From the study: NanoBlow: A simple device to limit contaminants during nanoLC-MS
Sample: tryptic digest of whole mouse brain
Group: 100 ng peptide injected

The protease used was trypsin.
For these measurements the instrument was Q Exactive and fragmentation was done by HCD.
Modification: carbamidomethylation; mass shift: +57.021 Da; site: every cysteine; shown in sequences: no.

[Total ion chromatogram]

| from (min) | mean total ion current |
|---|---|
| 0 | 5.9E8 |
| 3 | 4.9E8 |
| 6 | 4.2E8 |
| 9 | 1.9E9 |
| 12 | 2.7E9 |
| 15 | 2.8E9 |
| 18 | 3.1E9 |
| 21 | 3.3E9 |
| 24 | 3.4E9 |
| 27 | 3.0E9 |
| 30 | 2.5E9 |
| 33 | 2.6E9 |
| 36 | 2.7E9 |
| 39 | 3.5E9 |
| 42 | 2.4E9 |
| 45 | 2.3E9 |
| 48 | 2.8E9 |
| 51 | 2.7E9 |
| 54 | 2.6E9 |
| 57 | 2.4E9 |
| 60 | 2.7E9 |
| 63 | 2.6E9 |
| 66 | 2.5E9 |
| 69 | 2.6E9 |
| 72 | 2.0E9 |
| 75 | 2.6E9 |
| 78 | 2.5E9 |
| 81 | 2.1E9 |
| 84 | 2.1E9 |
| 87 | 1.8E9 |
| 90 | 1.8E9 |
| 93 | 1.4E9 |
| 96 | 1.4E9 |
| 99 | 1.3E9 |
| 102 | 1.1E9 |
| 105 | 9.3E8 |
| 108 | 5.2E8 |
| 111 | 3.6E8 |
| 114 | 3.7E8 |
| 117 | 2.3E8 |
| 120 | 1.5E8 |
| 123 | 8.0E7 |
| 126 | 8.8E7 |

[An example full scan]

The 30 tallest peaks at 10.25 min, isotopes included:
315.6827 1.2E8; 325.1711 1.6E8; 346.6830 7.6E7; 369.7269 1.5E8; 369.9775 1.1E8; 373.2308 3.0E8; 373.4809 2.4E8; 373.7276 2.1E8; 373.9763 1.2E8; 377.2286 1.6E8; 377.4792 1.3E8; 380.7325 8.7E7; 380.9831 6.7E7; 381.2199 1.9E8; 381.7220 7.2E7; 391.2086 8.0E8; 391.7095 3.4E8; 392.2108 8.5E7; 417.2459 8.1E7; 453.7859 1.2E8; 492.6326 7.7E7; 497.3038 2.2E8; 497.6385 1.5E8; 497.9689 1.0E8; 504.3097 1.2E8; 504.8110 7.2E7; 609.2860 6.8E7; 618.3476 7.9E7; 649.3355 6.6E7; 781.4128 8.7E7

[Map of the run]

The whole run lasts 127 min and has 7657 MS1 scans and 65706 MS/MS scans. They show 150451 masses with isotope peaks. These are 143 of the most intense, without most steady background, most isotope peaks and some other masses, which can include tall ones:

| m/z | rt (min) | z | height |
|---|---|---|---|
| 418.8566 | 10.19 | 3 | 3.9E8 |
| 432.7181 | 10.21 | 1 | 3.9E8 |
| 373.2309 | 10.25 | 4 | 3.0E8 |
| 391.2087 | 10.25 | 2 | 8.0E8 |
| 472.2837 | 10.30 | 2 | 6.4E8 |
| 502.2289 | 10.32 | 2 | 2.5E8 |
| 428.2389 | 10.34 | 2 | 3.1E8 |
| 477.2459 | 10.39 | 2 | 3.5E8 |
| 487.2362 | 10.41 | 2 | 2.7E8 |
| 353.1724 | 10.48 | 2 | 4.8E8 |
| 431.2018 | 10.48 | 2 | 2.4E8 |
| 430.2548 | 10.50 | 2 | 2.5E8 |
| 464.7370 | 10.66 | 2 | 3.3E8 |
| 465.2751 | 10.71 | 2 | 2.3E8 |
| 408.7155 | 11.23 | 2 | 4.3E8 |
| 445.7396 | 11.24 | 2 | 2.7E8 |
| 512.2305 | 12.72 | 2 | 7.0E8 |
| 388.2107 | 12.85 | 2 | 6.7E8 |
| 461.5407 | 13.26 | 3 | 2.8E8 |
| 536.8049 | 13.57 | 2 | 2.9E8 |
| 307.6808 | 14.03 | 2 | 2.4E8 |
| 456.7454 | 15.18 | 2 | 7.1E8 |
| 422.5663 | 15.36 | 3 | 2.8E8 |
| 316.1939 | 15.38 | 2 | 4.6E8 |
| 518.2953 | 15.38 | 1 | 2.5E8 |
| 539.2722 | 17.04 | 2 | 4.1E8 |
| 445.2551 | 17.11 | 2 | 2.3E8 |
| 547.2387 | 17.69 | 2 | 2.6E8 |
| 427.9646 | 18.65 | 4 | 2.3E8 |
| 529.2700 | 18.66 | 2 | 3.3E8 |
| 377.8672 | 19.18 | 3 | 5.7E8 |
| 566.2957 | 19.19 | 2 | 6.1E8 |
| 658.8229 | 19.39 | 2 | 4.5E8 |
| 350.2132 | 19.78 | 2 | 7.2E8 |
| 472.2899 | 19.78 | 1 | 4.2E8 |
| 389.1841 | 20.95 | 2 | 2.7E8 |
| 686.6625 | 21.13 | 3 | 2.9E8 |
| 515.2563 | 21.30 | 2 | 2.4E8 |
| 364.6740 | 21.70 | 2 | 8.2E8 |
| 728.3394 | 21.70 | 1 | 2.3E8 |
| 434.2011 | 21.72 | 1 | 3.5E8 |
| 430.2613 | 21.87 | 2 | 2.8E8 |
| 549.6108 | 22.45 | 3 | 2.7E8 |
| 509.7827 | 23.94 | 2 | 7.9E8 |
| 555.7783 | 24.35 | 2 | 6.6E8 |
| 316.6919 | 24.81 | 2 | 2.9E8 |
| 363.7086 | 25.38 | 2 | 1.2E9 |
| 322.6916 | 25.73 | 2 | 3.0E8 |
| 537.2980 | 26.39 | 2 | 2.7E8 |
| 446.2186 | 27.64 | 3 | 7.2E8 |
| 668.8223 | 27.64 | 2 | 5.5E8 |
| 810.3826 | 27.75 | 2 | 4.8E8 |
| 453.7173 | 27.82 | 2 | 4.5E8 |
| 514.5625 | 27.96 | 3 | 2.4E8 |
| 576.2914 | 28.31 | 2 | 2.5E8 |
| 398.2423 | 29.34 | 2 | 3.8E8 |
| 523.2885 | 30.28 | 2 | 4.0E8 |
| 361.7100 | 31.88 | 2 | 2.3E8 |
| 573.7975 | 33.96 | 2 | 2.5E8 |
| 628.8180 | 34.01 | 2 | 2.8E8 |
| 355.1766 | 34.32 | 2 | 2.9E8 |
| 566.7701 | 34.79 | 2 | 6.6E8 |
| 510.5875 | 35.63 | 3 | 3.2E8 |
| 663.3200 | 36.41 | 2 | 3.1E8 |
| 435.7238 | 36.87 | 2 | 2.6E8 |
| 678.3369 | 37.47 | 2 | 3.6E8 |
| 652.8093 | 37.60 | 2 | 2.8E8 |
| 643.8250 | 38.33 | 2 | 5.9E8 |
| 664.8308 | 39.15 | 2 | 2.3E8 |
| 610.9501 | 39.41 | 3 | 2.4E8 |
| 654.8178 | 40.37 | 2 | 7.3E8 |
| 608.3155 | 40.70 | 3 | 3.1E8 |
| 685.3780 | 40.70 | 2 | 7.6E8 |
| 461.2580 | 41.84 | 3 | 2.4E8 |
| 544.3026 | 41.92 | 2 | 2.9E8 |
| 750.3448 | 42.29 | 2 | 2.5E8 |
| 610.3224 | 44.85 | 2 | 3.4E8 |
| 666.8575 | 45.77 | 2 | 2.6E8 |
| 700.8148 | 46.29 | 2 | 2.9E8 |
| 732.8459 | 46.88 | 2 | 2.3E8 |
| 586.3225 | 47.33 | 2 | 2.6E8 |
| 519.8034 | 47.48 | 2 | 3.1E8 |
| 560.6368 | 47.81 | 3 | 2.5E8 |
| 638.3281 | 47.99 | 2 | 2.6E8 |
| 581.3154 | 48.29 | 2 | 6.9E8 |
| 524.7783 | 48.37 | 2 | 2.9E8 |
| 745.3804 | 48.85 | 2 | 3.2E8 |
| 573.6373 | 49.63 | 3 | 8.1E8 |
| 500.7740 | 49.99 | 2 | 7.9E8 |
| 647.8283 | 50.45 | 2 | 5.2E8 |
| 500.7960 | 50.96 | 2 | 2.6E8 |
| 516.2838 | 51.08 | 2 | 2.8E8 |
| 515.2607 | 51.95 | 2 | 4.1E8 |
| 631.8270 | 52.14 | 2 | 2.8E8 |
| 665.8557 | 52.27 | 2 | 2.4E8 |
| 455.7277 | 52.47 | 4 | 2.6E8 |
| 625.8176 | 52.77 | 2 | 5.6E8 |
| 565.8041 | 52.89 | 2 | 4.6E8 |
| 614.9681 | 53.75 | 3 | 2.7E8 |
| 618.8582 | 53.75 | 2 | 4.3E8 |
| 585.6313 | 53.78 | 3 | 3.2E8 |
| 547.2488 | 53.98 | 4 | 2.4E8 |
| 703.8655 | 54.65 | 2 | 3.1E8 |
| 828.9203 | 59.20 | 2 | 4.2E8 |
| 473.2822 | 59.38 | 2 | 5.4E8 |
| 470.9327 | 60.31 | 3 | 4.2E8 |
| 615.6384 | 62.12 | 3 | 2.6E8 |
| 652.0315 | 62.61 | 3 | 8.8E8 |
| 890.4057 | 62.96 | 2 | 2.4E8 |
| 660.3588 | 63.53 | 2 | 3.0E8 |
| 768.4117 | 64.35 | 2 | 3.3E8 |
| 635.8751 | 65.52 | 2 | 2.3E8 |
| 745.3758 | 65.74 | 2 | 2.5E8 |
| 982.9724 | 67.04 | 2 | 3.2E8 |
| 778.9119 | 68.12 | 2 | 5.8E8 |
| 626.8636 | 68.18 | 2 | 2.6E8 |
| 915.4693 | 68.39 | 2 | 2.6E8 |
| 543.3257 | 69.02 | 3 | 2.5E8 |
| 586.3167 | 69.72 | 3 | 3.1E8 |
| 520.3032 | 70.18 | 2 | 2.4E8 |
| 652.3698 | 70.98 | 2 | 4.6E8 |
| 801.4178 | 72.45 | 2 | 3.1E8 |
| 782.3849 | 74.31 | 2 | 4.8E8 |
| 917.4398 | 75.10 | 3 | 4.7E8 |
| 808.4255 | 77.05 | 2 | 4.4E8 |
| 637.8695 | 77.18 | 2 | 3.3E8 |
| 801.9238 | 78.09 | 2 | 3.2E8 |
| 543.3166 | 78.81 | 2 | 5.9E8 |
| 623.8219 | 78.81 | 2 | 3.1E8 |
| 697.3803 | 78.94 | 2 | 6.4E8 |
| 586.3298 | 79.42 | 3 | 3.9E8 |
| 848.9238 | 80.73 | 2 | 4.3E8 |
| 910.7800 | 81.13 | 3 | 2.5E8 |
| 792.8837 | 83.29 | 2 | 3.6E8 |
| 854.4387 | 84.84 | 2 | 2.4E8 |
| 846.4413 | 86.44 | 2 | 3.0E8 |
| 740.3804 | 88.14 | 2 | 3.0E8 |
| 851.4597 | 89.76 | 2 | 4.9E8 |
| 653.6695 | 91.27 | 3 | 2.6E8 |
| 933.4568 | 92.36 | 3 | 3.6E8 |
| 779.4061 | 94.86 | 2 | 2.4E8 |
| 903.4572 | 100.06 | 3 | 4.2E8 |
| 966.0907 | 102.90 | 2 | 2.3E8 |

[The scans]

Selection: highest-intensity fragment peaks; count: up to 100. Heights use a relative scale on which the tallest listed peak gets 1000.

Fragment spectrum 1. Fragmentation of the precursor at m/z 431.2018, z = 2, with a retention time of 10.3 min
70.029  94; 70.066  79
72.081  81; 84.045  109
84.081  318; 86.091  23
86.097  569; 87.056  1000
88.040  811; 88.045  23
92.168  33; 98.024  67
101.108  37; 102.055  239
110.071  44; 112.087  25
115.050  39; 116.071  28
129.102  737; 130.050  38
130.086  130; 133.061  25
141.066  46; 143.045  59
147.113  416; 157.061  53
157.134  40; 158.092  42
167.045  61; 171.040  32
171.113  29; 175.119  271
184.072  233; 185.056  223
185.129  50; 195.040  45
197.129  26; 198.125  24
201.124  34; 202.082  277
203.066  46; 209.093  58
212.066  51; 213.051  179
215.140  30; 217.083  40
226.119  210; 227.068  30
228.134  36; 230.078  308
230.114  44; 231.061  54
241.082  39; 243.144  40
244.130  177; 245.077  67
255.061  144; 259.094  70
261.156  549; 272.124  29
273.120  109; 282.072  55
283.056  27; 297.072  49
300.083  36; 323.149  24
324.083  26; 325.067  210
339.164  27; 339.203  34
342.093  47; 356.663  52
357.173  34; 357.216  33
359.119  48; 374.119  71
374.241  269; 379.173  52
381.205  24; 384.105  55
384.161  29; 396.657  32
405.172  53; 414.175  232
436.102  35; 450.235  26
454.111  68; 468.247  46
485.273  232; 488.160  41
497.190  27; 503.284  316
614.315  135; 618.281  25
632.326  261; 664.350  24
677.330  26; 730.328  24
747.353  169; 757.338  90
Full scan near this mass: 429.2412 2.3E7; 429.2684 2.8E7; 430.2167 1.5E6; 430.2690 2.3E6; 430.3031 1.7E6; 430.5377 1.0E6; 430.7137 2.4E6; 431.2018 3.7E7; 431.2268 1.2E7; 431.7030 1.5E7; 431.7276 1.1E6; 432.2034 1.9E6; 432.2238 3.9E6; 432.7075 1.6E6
Match: NDEELNK
Confidence: 99%
Explained peaks:
84.045 → immonium E-H2O
84.081 → immonium K-NH3
86.097 → immonium L/I
87.056 → a1
88.040 → immonium D
101.108 → immonium K
102.055 → immonium E
129.102 → y1-H2O
130.086 → y1-NH3
147.113 → y1
202.082 → a2
212.066 → b2-H2O
213.051 → b2-NH3
217.083 → internal DE-CO
227.068 → internal DE-H2O
228.134 → internal LN
230.078 → b2
241.082 → internal EE-H2O
243.144 → y2-H2O
244.130 → y2-NH3
245.077 → internal DE
259.094 → internal EE
261.156 → y2
342.093 → b3-NH3
357.216 → y3-NH3
359.119 → b3
374.119 → internal DEE
374.241 → y3
485.273 → y4-H2O
488.160 → b4
503.284 → y4
614.315 → y5-H2O
632.326 → y5
730.328 → y6-NH3
747.353 → y6

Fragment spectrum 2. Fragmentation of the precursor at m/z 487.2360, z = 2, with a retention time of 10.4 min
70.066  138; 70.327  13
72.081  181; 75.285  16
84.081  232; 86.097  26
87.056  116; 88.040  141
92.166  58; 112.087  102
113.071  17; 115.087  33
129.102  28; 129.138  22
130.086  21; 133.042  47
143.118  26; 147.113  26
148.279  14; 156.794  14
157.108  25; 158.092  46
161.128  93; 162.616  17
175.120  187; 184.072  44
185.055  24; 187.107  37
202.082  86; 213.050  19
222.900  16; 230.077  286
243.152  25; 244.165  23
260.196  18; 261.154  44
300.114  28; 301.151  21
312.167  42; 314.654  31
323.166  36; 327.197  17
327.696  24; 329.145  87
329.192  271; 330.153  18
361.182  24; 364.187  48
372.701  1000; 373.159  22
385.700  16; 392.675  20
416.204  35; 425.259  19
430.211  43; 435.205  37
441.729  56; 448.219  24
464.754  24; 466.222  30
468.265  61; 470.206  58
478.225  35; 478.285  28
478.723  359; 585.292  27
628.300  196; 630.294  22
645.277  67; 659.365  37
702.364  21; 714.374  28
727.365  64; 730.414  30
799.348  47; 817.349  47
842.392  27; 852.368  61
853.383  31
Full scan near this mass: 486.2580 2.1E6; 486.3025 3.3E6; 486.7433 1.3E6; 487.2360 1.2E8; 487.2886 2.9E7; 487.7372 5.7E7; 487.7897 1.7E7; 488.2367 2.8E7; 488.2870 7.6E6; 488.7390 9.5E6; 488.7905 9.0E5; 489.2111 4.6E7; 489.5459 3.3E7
Match: NDVCRPGR
Confidence: 99%
Explained peaks:
70.066 → immonium P
72.081 → immonium V
87.056 → a1
88.040 → immonium D
112.087 → immonium R-NH3
133.042 → immonium C(cam)
157.108 → y1-H2O
158.092 → y1-NH3
175.120 → y1
202.082 → a2
213.050 → b2-NH3
230.077 → b2
243.152 → y4^2
301.151 → a3
312.167 → y3-NH3
314.654 → y5-NH3^2
323.166 → y5^2
329.145 → b3
329.192 → y3
364.187 → y6-NH3^2
372.701 → y6^2
416.204 → internal VCR
430.211 → y7^2
468.265 → y4-NH3
478.225 → precursor-H2O^2
478.723 → precursor-NH3^2
628.300 → y5-NH3
645.277 → b5
727.365 → y6-NH3
799.348 → b7
842.392 → y7-NH3

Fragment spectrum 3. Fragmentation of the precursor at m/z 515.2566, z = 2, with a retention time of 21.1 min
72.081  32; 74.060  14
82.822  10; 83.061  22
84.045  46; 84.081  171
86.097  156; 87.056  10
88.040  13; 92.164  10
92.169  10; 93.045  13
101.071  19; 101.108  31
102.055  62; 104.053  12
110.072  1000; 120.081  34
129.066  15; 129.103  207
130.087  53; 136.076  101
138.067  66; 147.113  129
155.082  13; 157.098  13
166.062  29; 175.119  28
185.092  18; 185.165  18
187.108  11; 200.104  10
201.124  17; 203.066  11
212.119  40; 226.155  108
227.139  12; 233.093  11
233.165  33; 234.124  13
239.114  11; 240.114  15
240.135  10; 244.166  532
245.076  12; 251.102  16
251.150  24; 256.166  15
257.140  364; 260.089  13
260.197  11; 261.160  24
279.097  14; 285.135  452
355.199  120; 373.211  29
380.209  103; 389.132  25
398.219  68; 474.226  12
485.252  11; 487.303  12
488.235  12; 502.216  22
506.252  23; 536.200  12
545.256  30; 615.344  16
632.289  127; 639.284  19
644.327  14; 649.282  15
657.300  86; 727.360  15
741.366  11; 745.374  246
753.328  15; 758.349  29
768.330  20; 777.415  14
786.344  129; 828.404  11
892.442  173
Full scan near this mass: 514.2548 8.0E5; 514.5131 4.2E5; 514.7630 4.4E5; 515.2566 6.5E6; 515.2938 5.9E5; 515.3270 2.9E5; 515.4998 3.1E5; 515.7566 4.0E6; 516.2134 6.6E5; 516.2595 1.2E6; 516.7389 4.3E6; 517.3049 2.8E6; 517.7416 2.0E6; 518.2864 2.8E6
Match: HFISGDEPK
Confidence: 99%
Explained peaks:
84.045 → immonium E-H2O
84.081 → immonium K-NH3
86.097 → immonium L/I
88.040 → immonium D
101.108 → immonium K
102.055 → immonium E
110.072 → immonium H
120.081 → immonium F
129.103 → y1-H2O
130.087 → y1-NH3
147.113 → y1
201.124 → internal IS
226.155 → y2-H2O
227.139 → y2-NH3
233.165 → internal FI-CO
234.124 → b4-H2O^2
244.166 → y2
245.076 → internal DE
257.140 → a2
260.089 → internal SGD
261.160 → internal FI
285.135 → b2
355.199 → y3-H2O
373.211 → y3
380.209 → b3-H2O
389.132 → internal SGDE
398.219 → b3
485.252 → b4
488.235 → y4
506.252 → precursor-H2O^2
545.256 → y5
632.289 → y6
639.284 → b6-H2O
657.300 → b6
727.360 → y7-H2O
745.374 → y7
758.349 → a7
768.330 → b7-H2O
786.344 → b7
892.442 → y8

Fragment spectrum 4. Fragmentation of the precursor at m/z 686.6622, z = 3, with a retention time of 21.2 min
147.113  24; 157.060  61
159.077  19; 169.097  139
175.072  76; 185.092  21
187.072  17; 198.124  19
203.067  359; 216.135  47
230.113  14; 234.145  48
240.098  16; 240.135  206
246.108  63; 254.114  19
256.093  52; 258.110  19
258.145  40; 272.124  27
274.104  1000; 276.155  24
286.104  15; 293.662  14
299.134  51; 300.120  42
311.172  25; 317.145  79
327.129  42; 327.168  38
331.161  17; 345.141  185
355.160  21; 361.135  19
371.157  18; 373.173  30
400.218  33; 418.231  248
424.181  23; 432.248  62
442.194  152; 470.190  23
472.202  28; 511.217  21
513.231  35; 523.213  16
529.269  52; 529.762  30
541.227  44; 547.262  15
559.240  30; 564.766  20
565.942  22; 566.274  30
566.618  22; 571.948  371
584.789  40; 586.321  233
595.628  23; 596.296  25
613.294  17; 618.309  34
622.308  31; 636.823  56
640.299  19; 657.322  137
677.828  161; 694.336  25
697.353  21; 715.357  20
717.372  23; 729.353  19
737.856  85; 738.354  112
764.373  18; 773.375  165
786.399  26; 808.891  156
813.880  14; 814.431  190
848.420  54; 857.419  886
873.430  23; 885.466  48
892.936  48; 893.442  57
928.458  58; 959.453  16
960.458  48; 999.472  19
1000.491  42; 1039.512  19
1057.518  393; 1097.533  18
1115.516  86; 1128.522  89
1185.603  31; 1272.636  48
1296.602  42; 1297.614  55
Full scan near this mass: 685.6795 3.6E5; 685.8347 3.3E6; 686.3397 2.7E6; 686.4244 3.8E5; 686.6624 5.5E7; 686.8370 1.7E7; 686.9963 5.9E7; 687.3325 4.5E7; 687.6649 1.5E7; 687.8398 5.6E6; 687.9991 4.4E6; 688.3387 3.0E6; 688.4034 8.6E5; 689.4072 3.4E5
Match: SDAAPAASDSKPSSAEPAPSSK
Confidence: 99%
Explained peaks:
147.113 → y1
159.077 → internal AS
169.097 → internal AP
175.072 → a2
185.092 → internal PS
187.072 → internal DA
203.067 → b2
216.135 → y2-H2O
230.113 → internal AAS
234.145 → y2
240.135 → internal AAP
246.108 → a3
254.114 → internal PSS-H2O
256.093 → b3-H2O
258.110 → internal DAA
272.124 → internal PSS
274.104 → b3
293.662 → y6^2
311.172 → internal AAPA
317.145 → a4
327.129 → b4-H2O
327.168 → internal PAAS
331.161 → internal DSK
345.141 → b4
355.160 → internal DAAP
361.135 → internal ASDS
400.218 → y4-H2O
418.231 → y4
424.181 → b5-H2O
442.194 → b5
472.202 → internal PSSAE
513.231 → b6
586.321 → y6
595.628 → y19^3
636.823 → y13^2
694.336 → y14^2
697.353 → y7-H2O
715.357 → y7
737.856 → y15^2
738.354 → y15^2 isotope
764.373 → y16-H2O^2
773.375 → y16^2
786.399 → y8
808.891 → y17^2
848.420 → y18-H2O^2
857.419 → y18^2
873.430 → y9
892.936 → y19^2
893.442 → y19^2 isotope
928.458 → y20^2
960.458 → y10
1039.512 → y11-H2O
1057.518 → y11
1185.603 → y12
1272.636 → y13
Looks chimeric with: EKDDAPVADGVEK/2 at m/z 686.84, with b2 258.145, y2 276.155, b3 373.173, y4 432.248, b5 559.240, y6 618.309, y8 814.431, y9 885.466, y10 1000.491, y11 1115.516

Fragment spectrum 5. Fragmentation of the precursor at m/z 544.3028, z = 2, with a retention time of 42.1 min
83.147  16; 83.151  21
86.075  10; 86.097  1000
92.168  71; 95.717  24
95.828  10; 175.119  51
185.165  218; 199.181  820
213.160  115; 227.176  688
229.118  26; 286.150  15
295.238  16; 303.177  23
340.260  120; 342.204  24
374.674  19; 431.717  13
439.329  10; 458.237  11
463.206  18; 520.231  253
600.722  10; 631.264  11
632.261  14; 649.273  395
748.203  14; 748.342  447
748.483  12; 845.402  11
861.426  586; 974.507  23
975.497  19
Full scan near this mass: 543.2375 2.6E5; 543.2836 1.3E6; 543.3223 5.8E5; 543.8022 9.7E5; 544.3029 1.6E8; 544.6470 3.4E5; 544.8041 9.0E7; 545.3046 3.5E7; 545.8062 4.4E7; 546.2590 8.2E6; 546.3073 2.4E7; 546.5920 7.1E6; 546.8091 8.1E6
Match: LIIVEGCQR
Confidence: 99%
Explained peaks:
86.097 → immonium L/I
175.119 → y1
185.165 → internal IV-CO
199.181 → a2
213.160 → internal IV
227.176 → b2
229.118 → internal VE
286.150 → y2-NH3
303.177 → y2
340.260 → b3
342.204 → internal IVE
374.674 → y6^2
439.329 → b4
463.206 → y3
520.231 → y4
631.264 → y5-H2O
649.273 → y5
748.342 → y6
861.426 → y7
974.507 → y8

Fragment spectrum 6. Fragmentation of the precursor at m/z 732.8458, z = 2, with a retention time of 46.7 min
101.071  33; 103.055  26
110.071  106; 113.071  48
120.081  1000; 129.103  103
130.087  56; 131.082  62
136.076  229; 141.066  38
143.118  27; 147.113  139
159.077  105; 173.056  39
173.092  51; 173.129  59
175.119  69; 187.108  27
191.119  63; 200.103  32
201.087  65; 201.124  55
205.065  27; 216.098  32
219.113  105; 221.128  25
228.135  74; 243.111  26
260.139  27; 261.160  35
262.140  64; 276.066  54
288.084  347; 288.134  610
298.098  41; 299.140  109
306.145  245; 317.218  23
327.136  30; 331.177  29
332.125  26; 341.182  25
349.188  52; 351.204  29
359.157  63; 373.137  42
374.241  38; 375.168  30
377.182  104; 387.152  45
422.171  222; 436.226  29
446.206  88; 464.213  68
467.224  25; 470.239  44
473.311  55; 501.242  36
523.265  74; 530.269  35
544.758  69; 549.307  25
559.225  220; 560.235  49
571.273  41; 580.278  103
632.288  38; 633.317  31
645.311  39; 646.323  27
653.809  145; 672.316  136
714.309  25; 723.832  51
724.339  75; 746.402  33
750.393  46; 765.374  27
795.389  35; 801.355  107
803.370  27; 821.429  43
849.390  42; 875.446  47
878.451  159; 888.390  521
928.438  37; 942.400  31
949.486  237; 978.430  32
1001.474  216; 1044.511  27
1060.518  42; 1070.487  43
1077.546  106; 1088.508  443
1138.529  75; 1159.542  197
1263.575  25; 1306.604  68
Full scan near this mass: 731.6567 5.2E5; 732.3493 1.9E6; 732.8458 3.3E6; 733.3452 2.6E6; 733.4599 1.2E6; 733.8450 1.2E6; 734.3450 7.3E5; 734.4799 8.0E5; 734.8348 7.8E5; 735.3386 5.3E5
Match: GTFASLSELHCDK
Confidence: 99%
Explained peaks:
110.071 → immonium H
120.081 → immonium F
129.103 → y1-H2O
130.087 → y1-NH3
131.082 → a2
141.066 → b2-H2O
147.113 → y1
159.077 → b2
173.129 → internal SL-CO
191.119 → internal FA-CO
201.124 → internal SL
219.113 → internal FA
262.140 → y2
276.066 → internal CD
288.134 → b3-H2O
298.098 → internal HC
306.145 → b3
349.188 → a4
377.182 → b4
422.171 → y3
446.206 → b5-H2O
464.213 → b5
467.224 → internal SELH
501.242 → y8^2
544.758 → y9^2
559.225 → y4
571.273 → y10-H2O^2
580.278 → y10^2
646.323 → b7-H2O
653.809 → y11^2
672.316 → y5
723.832 → precursor-H2O^2
724.339 → precursor-H2O^2 isotope
801.355 → y6
888.390 → y7
1001.474 → y8
1070.487 → y9-H2O
1088.508 → y9
1159.542 → y10
1306.604 → y11

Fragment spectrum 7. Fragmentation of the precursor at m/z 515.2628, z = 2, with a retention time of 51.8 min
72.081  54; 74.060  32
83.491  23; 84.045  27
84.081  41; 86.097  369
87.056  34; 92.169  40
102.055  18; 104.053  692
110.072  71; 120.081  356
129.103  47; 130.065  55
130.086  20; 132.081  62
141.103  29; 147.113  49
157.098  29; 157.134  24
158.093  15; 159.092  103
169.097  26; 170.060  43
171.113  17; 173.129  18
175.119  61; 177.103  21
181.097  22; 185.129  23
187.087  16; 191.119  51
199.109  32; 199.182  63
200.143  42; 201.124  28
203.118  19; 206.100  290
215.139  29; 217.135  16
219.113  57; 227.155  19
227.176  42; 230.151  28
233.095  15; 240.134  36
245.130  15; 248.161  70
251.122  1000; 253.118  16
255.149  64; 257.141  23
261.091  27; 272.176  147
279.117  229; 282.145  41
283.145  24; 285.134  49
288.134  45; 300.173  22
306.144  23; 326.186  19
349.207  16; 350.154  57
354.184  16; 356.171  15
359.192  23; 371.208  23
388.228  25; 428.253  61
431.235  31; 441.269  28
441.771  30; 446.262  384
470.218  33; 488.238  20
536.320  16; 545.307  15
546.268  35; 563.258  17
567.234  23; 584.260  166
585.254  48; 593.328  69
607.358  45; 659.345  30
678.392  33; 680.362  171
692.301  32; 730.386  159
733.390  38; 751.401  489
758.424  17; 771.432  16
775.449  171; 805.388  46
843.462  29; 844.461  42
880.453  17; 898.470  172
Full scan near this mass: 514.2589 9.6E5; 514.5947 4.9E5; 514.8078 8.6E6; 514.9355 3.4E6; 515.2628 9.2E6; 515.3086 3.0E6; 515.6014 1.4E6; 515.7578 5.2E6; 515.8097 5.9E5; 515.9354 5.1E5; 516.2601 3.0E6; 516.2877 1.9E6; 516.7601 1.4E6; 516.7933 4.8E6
Match: MFASFPTTK
Confidence: 99%
Explained peaks:
74.060 → immonium T
84.081 → immonium K-NH3
104.053 → immonium M
120.081 → immonium F
129.103 → y1-H2O
130.086 → y1-NH3
147.113 → y1
171.113 → internal PT-CO
181.097 → internal PT-H2O
191.119 → internal FA-CO
199.109 → internal PT
217.135 → internal FP-CO
219.113 → internal FA
230.151 → y2-H2O
245.130 → internal FP
248.161 → y2
251.122 → a2
279.117 → b2
288.134 → internal FAS-H2O
306.144 → internal FAS
349.207 → y3
350.154 → b3
428.253 → y4-H2O
446.262 → y4
584.260 → b5
593.328 → y5
680.362 → y6
733.390 → y7-H2O
751.401 → y7
880.453 → y8-H2O
898.470 → y8

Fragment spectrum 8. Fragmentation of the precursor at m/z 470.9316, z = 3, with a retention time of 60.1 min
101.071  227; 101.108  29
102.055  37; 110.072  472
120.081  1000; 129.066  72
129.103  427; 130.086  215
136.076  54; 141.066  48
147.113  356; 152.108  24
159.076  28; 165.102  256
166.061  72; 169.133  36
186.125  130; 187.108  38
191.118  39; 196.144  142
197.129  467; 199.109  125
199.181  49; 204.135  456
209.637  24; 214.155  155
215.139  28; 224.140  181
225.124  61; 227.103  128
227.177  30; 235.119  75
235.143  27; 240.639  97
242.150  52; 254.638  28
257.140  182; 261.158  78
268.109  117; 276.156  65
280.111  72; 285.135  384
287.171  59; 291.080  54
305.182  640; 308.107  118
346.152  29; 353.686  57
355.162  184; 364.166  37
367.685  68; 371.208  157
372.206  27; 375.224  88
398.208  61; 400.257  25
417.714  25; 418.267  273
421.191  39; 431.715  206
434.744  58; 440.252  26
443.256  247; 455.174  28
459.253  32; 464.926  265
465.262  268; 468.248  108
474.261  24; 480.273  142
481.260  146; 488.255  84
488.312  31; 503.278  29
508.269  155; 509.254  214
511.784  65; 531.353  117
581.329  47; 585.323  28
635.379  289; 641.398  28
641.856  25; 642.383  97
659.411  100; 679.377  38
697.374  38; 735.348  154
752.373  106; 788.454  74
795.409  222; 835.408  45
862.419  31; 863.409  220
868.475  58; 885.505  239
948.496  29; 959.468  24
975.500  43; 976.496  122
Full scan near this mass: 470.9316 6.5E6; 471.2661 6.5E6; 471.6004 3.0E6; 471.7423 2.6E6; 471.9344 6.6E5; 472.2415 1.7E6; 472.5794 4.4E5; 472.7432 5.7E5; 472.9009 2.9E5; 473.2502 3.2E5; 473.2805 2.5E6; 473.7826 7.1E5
Match: QLFHPEQLITGK
Confidence: 99%
Explained peaks:
101.071 → a1
101.108 → immonium K
102.055 → immonium E
110.072 → immonium H
120.081 → immonium F
129.103 → y1-H2O
130.086 → y1-NH3
141.066 → internal TG-H2O
147.113 → y1
159.076 → internal TG
186.125 → y2-H2O
187.108 → y2-NH3
197.129 → internal IT-H2O
199.109 → internal PE-CO
199.181 → internal LI-CO
204.135 → y2
209.637 → y4^2
214.155 → a2
215.139 → internal IT
224.140 → b2-H2O
225.124 → b2-NH3
227.103 → internal PE
227.177 → internal LI
235.119 → internal HP
242.150 → b2
254.638 → b4-H2O^2
257.140 → internal FH-CO
285.135 → internal FH
287.171 → y3-H2O
305.182 → y3
355.162 → internal PEQ
367.685 → b6-H2O^2
371.208 → b3-H2O
400.257 → y4-H2O
418.267 → y4
431.715 → b7-H2O^2
434.744 → y8-NH3^2
443.256 → y8^2
464.926 → precursor-H2O^3
465.262 → precursor-H2O^3 isotope
468.248 → internal PEQL
488.255 → b8-H2O^2
503.278 → y9-NH3^2
508.269 → b4-H2O
509.254 → b4-NH3
511.784 → y9^2
531.353 → y5
581.329 → internal PEQLI
585.323 → y10^2
641.398 → y6-H2O
642.383 → y6-NH3
659.411 → y6
735.348 → b6-NH3
752.373 → b6
788.454 → y7
862.419 → b7-H2O
863.409 → b7-NH3
868.475 → y8-NH3
885.505 → y8
975.500 → b8-H2O
976.496 → b8-NH3

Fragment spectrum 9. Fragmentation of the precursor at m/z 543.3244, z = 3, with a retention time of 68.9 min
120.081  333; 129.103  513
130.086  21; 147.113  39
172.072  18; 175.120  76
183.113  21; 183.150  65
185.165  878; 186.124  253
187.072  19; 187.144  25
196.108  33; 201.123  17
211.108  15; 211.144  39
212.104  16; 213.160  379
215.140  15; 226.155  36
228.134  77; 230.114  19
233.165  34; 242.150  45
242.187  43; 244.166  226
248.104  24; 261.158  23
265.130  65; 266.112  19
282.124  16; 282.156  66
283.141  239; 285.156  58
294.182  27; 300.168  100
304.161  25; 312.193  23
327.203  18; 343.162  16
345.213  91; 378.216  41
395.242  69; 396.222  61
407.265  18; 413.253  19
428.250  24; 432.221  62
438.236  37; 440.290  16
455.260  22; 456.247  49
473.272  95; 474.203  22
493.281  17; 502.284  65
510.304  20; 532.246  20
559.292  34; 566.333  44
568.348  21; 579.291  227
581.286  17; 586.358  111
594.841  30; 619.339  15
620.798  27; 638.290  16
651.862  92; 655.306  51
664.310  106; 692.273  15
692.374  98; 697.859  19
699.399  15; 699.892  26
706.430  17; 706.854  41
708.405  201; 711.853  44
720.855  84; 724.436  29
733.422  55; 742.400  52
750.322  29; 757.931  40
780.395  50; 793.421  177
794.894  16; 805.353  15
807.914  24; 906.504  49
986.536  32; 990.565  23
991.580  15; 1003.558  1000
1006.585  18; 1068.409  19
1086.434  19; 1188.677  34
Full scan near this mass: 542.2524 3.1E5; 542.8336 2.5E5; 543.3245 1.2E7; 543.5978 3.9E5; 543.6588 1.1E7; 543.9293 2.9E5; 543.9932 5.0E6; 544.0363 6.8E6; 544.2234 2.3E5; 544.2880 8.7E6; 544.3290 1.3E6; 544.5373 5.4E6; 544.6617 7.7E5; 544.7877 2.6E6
Match: LVINGKPITIFQER
Confidence: 99%
Explained peaks:
120.081 → immonium F
172.072 → internal NG
175.120 → y1
183.150 → internal PI-CO
185.165 → a2
186.124 → internal GK
187.144 → internal IT-CO
211.144 → internal PI
213.160 → b2
215.140 → internal IT
226.155 → internal KP
228.134 → internal IN
233.165 → internal IF-CO
261.158 → internal IF
285.156 → internal ING
294.182 → internal PIT-H2O
300.168 → internal NGK
304.161 → y2
312.193 → internal PIT
327.203 → internal VIN
413.253 → internal INGK
432.221 → y3
440.290 → b4
493.281 → y8-H2O^2
502.284 → y8^2
566.333 → y9^2
579.291 → y4
594.841 → y10^2
651.862 → y11^2
692.374 → y5
699.399 → y12-H2O^2
699.892 → y12-NH3^2
708.405 → y12^2
793.421 → y6
906.504 → y7
986.536 → y8-NH3
1003.558 → y8
1188.677 → y10
Looks chimeric with: LKGEMMDLQHGSLFLQTPK/4 at m/z 544.04, with y1 147.113, b2 242.187, y2 244.166, y3 345.213, b4 428.250, y4 473.272, b5 559.292, y5 586.358, y6 733.422, y9 990.565

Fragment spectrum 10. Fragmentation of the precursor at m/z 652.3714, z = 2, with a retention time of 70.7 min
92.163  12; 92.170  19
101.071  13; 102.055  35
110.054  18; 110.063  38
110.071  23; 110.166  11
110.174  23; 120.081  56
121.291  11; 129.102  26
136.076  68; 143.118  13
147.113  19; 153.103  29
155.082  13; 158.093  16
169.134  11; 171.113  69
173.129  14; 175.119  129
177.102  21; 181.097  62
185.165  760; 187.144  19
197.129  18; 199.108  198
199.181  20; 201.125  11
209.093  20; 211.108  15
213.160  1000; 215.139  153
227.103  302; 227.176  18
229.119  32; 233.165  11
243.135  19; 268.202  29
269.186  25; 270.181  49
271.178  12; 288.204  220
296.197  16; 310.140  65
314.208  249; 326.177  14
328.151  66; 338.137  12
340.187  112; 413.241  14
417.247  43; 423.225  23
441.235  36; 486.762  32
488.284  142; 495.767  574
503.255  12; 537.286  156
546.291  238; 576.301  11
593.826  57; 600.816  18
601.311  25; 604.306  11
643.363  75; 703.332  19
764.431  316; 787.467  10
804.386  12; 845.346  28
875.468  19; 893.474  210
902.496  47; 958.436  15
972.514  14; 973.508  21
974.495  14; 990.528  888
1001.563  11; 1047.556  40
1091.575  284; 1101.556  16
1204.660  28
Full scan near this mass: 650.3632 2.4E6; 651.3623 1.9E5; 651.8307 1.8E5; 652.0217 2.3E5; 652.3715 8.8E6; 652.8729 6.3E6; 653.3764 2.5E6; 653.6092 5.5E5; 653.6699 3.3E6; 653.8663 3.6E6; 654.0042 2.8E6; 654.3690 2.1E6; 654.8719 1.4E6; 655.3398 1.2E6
Match: VLTPELYAELR
Confidence: 99%
Explained peaks:
102.055 → immonium E
136.076 → immonium Y
158.093 → y1-NH3
171.113 → internal TP-CO
175.119 → y1
181.097 → internal TP-H2O
185.165 → a2
187.144 → internal LT-CO
197.129 → internal LT-H2O
199.108 → internal TP
209.093 → internal PE-H2O
213.160 → b2
215.139 → internal LT
227.103 → internal PE
243.135 → internal EL
271.178 → y2-NH3
288.204 → y2
296.197 → b3-H2O
310.140 → internal TPE-H2O
314.208 → b3
326.177 → y5^2
328.151 → internal TPE
340.187 → internal PEL
417.247 → y3
441.235 → internal LTPE
486.762 → y8-H2O^2
488.284 → y4
495.767 → y8^2
537.286 → y9-H2O^2
546.291 → y9^2
593.826 → y10-H2O^2
643.363 → precursor-H2O^2
703.332 → internal PELYAE
764.431 → y6
875.468 → y7-H2O
893.474 → y7
972.514 → y8-H2O
973.508 → y8-NH3
990.528 → y8
1091.575 → y9
1204.660 → y10

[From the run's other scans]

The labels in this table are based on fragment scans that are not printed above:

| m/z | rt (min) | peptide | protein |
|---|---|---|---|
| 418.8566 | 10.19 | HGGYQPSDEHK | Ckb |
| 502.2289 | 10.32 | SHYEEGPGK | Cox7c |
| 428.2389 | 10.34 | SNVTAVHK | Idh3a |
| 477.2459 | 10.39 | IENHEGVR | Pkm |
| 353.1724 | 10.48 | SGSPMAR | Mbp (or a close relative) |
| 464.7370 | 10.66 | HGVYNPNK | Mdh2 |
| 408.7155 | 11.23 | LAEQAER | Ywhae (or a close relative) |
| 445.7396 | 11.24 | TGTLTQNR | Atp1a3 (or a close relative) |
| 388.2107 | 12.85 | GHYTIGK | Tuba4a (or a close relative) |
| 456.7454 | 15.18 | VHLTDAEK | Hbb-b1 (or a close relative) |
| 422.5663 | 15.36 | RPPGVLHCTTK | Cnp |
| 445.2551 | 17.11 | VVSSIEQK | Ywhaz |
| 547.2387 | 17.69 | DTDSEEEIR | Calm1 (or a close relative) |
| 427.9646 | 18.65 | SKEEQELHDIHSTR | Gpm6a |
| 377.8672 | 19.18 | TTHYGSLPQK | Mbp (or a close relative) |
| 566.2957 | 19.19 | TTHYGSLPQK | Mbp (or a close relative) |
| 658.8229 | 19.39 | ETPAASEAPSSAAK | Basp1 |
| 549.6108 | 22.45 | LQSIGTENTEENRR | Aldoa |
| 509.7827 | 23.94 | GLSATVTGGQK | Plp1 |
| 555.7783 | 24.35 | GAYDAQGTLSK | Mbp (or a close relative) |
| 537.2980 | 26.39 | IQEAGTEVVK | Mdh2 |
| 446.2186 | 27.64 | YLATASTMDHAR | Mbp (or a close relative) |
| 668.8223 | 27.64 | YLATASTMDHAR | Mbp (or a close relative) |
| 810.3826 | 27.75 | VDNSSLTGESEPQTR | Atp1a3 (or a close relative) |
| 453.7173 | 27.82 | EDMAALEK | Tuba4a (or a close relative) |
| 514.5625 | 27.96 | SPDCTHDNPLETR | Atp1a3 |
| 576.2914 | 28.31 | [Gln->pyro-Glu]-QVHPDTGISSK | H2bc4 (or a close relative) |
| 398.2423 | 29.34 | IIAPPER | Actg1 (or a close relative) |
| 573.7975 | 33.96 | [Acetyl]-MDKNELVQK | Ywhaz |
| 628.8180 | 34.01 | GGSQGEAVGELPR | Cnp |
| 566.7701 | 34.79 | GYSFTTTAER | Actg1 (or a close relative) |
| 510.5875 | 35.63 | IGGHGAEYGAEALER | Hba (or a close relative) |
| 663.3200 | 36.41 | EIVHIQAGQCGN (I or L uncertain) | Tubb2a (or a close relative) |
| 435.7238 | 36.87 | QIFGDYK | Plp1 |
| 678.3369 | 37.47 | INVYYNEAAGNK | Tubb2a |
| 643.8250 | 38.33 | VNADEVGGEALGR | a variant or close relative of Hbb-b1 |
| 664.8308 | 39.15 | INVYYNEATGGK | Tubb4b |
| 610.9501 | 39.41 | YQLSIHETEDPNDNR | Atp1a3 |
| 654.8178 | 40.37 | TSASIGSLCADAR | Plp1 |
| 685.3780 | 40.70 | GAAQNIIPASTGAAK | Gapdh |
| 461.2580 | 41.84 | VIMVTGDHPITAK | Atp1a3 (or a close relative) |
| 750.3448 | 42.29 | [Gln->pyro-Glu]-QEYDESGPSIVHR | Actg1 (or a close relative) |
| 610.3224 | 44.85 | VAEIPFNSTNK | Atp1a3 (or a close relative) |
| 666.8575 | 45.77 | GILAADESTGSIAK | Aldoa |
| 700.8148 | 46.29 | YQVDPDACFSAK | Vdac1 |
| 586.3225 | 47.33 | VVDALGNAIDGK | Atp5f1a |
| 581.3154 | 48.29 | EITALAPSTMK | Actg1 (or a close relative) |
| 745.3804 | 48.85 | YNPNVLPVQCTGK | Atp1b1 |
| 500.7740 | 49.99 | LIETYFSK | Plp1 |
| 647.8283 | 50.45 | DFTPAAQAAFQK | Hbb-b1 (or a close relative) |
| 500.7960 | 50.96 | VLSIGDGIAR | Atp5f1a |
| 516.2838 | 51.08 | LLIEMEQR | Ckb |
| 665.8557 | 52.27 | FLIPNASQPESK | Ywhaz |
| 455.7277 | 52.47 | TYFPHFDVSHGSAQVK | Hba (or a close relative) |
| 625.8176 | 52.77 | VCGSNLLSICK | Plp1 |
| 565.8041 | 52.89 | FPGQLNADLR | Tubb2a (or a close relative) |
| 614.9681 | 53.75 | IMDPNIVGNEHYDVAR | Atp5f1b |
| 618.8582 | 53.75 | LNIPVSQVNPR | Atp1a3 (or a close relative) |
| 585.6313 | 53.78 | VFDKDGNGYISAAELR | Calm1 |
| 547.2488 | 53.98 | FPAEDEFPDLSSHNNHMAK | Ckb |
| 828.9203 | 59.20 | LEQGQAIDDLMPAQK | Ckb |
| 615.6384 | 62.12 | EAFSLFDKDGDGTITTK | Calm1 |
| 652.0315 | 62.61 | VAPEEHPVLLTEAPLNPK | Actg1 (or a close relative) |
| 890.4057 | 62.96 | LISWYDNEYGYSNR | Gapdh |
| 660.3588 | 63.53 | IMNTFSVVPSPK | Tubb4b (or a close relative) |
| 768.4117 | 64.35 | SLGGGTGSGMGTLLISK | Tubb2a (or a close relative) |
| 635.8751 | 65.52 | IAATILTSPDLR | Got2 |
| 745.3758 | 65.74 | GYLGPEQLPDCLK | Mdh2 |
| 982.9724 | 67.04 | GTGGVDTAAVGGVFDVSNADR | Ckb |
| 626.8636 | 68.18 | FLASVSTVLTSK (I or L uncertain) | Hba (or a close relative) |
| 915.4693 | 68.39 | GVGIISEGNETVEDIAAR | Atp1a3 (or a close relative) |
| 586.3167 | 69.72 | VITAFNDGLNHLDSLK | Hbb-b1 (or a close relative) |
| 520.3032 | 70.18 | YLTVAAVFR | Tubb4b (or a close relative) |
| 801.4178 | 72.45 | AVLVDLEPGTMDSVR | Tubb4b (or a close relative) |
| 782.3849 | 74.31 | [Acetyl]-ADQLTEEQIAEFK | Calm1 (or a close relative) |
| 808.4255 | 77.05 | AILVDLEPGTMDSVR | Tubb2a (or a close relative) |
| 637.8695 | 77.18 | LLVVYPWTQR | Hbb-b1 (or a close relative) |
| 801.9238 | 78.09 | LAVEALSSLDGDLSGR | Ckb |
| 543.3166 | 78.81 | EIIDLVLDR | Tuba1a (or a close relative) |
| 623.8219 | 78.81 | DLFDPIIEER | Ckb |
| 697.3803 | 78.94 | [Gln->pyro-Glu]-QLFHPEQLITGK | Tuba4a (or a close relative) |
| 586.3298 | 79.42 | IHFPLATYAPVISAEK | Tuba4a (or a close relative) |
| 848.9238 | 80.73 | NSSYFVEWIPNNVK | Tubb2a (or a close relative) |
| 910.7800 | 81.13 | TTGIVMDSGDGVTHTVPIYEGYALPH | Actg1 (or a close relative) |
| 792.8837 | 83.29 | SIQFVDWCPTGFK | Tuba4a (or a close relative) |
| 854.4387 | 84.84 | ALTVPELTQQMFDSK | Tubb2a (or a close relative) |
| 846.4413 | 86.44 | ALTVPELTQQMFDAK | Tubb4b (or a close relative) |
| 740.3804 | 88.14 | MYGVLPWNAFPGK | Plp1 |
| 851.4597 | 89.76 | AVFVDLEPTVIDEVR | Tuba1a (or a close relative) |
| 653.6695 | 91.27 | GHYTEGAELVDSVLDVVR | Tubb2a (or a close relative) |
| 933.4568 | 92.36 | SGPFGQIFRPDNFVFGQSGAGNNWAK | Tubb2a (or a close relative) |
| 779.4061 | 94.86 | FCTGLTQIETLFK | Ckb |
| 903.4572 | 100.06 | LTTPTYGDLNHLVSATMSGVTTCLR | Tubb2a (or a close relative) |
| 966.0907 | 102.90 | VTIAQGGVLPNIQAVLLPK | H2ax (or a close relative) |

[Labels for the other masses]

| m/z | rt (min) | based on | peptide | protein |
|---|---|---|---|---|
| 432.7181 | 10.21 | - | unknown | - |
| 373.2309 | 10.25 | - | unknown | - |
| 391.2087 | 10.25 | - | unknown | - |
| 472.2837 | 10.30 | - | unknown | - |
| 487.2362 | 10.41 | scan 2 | NDVCRPGR | Atp1b2 |
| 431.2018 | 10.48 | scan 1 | NDEELNK | H2ax (or a close relative) |
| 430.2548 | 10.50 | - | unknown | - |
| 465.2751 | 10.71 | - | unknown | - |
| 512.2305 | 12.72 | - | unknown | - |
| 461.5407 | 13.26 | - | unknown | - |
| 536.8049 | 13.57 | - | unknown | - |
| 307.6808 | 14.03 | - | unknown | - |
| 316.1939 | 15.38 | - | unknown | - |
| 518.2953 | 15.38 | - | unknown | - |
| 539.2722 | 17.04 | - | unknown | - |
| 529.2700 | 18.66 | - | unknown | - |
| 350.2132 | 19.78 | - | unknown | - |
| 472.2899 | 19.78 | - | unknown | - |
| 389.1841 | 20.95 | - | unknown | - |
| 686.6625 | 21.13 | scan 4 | SDAAPAASDSKPSSAEPAPSSK | Basp1 |
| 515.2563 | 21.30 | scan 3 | HFISGDEPK | Cnp |
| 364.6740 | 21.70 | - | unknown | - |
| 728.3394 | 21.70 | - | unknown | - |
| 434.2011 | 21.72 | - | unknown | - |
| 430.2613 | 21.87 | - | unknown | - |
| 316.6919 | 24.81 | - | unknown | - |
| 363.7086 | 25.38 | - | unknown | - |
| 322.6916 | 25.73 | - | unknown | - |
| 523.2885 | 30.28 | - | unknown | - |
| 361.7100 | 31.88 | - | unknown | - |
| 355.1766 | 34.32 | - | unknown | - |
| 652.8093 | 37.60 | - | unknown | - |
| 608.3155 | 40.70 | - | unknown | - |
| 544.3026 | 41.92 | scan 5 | LIIVEGCQR | Atp1a3 (or a close relative) |
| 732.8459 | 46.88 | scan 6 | GTFASLSELHCDK | Hbb-b1 (or a close relative) |
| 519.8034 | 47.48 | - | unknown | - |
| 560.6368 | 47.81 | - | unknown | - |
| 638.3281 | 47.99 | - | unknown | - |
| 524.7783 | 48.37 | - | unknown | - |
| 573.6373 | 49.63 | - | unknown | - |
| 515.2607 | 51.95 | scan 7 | MFASFPTTK | Hba (or a close relative) |
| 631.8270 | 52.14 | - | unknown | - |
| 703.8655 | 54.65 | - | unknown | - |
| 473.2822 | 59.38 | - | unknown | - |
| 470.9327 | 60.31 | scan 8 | QLFHPEQLITGK | Tuba4a (or a close relative) |
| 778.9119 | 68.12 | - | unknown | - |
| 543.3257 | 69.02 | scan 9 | LVINGKPITIFQER | Gapdh |
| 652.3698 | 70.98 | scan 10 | VLTPELYAELR | Ckb |
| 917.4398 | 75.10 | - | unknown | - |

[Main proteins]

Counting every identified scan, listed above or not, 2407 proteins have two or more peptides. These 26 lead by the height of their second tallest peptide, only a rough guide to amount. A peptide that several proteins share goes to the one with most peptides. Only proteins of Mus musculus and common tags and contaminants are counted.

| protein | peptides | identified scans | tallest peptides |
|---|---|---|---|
| Isoform 4 of Myelin basic protein (Mbp, P04370-4) | 21 | 113 | 1.2E9 9.6E8 7.2E8 |
| Actin, cytoplasmic 2 (Actg1, P63260) | 31 | 174 | 1.1E9 9.1E8 8.8E8 |
| Myelin proteolipid protein (Plp1, P60202) | 11 | 37 | 7.9E8 7.9E8 7.3E8 |
| Tubulin alpha-4A chain (Tuba4a, P68368) | 40 | 210 | 6.8E8 6.7E8 6.4E8 |
| Hemoglobin subunit beta-1 (Hbb-b1, P02088) | 23 | 96 | 7.1E8 5.9E8 5.2E8 |
| Tubulin beta-2A chain (Tubb2a, Q7TMM9) | 44 | 301 | 6.1E8 5.5E8 4.9E8 |
| Tubulin alpha-1A chain (Tuba1a, P68369) (or a close relative) | 11 | 93 | 5.9E8 5.0E8 4.9E8 |
| Histone H2AX (H2ax, P27661) | 6 | 15 | 5.3E8 5.0E8 2.4E8 |
| Sodium/potassium-transporting ATPase subunit alpha-3 (Atp1a3, Q6PIC6) | 63 | 214 | 4.8E8 4.3E8 3.4E8 |
| Creatine kinase B-type (Ckb, Q04447) | 30 | 152 | 4.6E8 4.2E8 3.9E8 |
| 14-3-3 protein epsilon (Ywhae, P62259) | 20 | 60 | 4.3E8 3.5E8 2.7E8 |
| Calmodulin-1 (Calm1, P0DP26) | 12 | 49 | 4.8E8 3.2E8 2.6E8 |
| Hemoglobin subunit alpha (Hba, P01942) | 14 | 48 | 4.1E8 3.2E8 2.6E8 |
| Sodium/potassium-transporting ATPase subunit beta-1 (Atp1b1, P14094) | 14 | 34 | 3.2E8 3.1E8 1.6E8 |
| Tubulin beta-4B chain (Tubb4b, P68372) | 12 | 55 | 3.1E8 3.0E8 3.0E8 |
| Glyceraldehyde-3-phosphate dehydrogenase (Gapdh, P16858) | 29 | 93 | 7.6E8 2.9E8 2.5E8 |
| Brain acid soluble protein 1 (Basp1, Q91XV3) | 20 | 42 | 4.5E8 2.9E8 1.9E8 |
| 2',3'-cyclic-nucleotide 3'-phosphodiesterase (Cnp, P16330) | 36 | 67 | 2.8E8 2.8E8 2.4E8 |
| Malate dehydrogenase, mitochondrial (Mdh2, P08249) | 19 | 35 | 3.3E8 2.7E8 2.5E8 |
| ATP synthase F(1) complex subunit alpha, mitochondrial (Atp5f1a, Q03265) | 37 | 95 | 2.6E8 2.6E8 2.6E8 |
| Fructose-bisphosphate aldolase A (Aldoa, P05064) | 36 | 69 | 2.7E8 2.6E8 2.6E8 |
| Histone H2B type 1-C/E/G (H2bc4, Q6ZWY9) (or a close relative) | 10 | 41 | 6.0E8 2.5E8 2.4E8 |
| Heat shock cognate 71 kDa protein (Hspa8, P63017) | 44 | 84 | 2.5E8 2.4E8 2.2E8 |
| 14-3-3 protein zeta/delta (Ywhaz, P63101) | 15 | 48 | 2.5E8 2.4E8 2.3E8 |
| Pyruvate kinase PKM (Pkm, P52480) | 41 | 84 | 3.5E8 2.3E8 1.7E8 |
| ATP synthase F(1) complex catalytic subunit beta, mitochondrial (Atp5f1b, P56480) | 29 | 114 | 2.7E8 2.2E8 2.2E8 |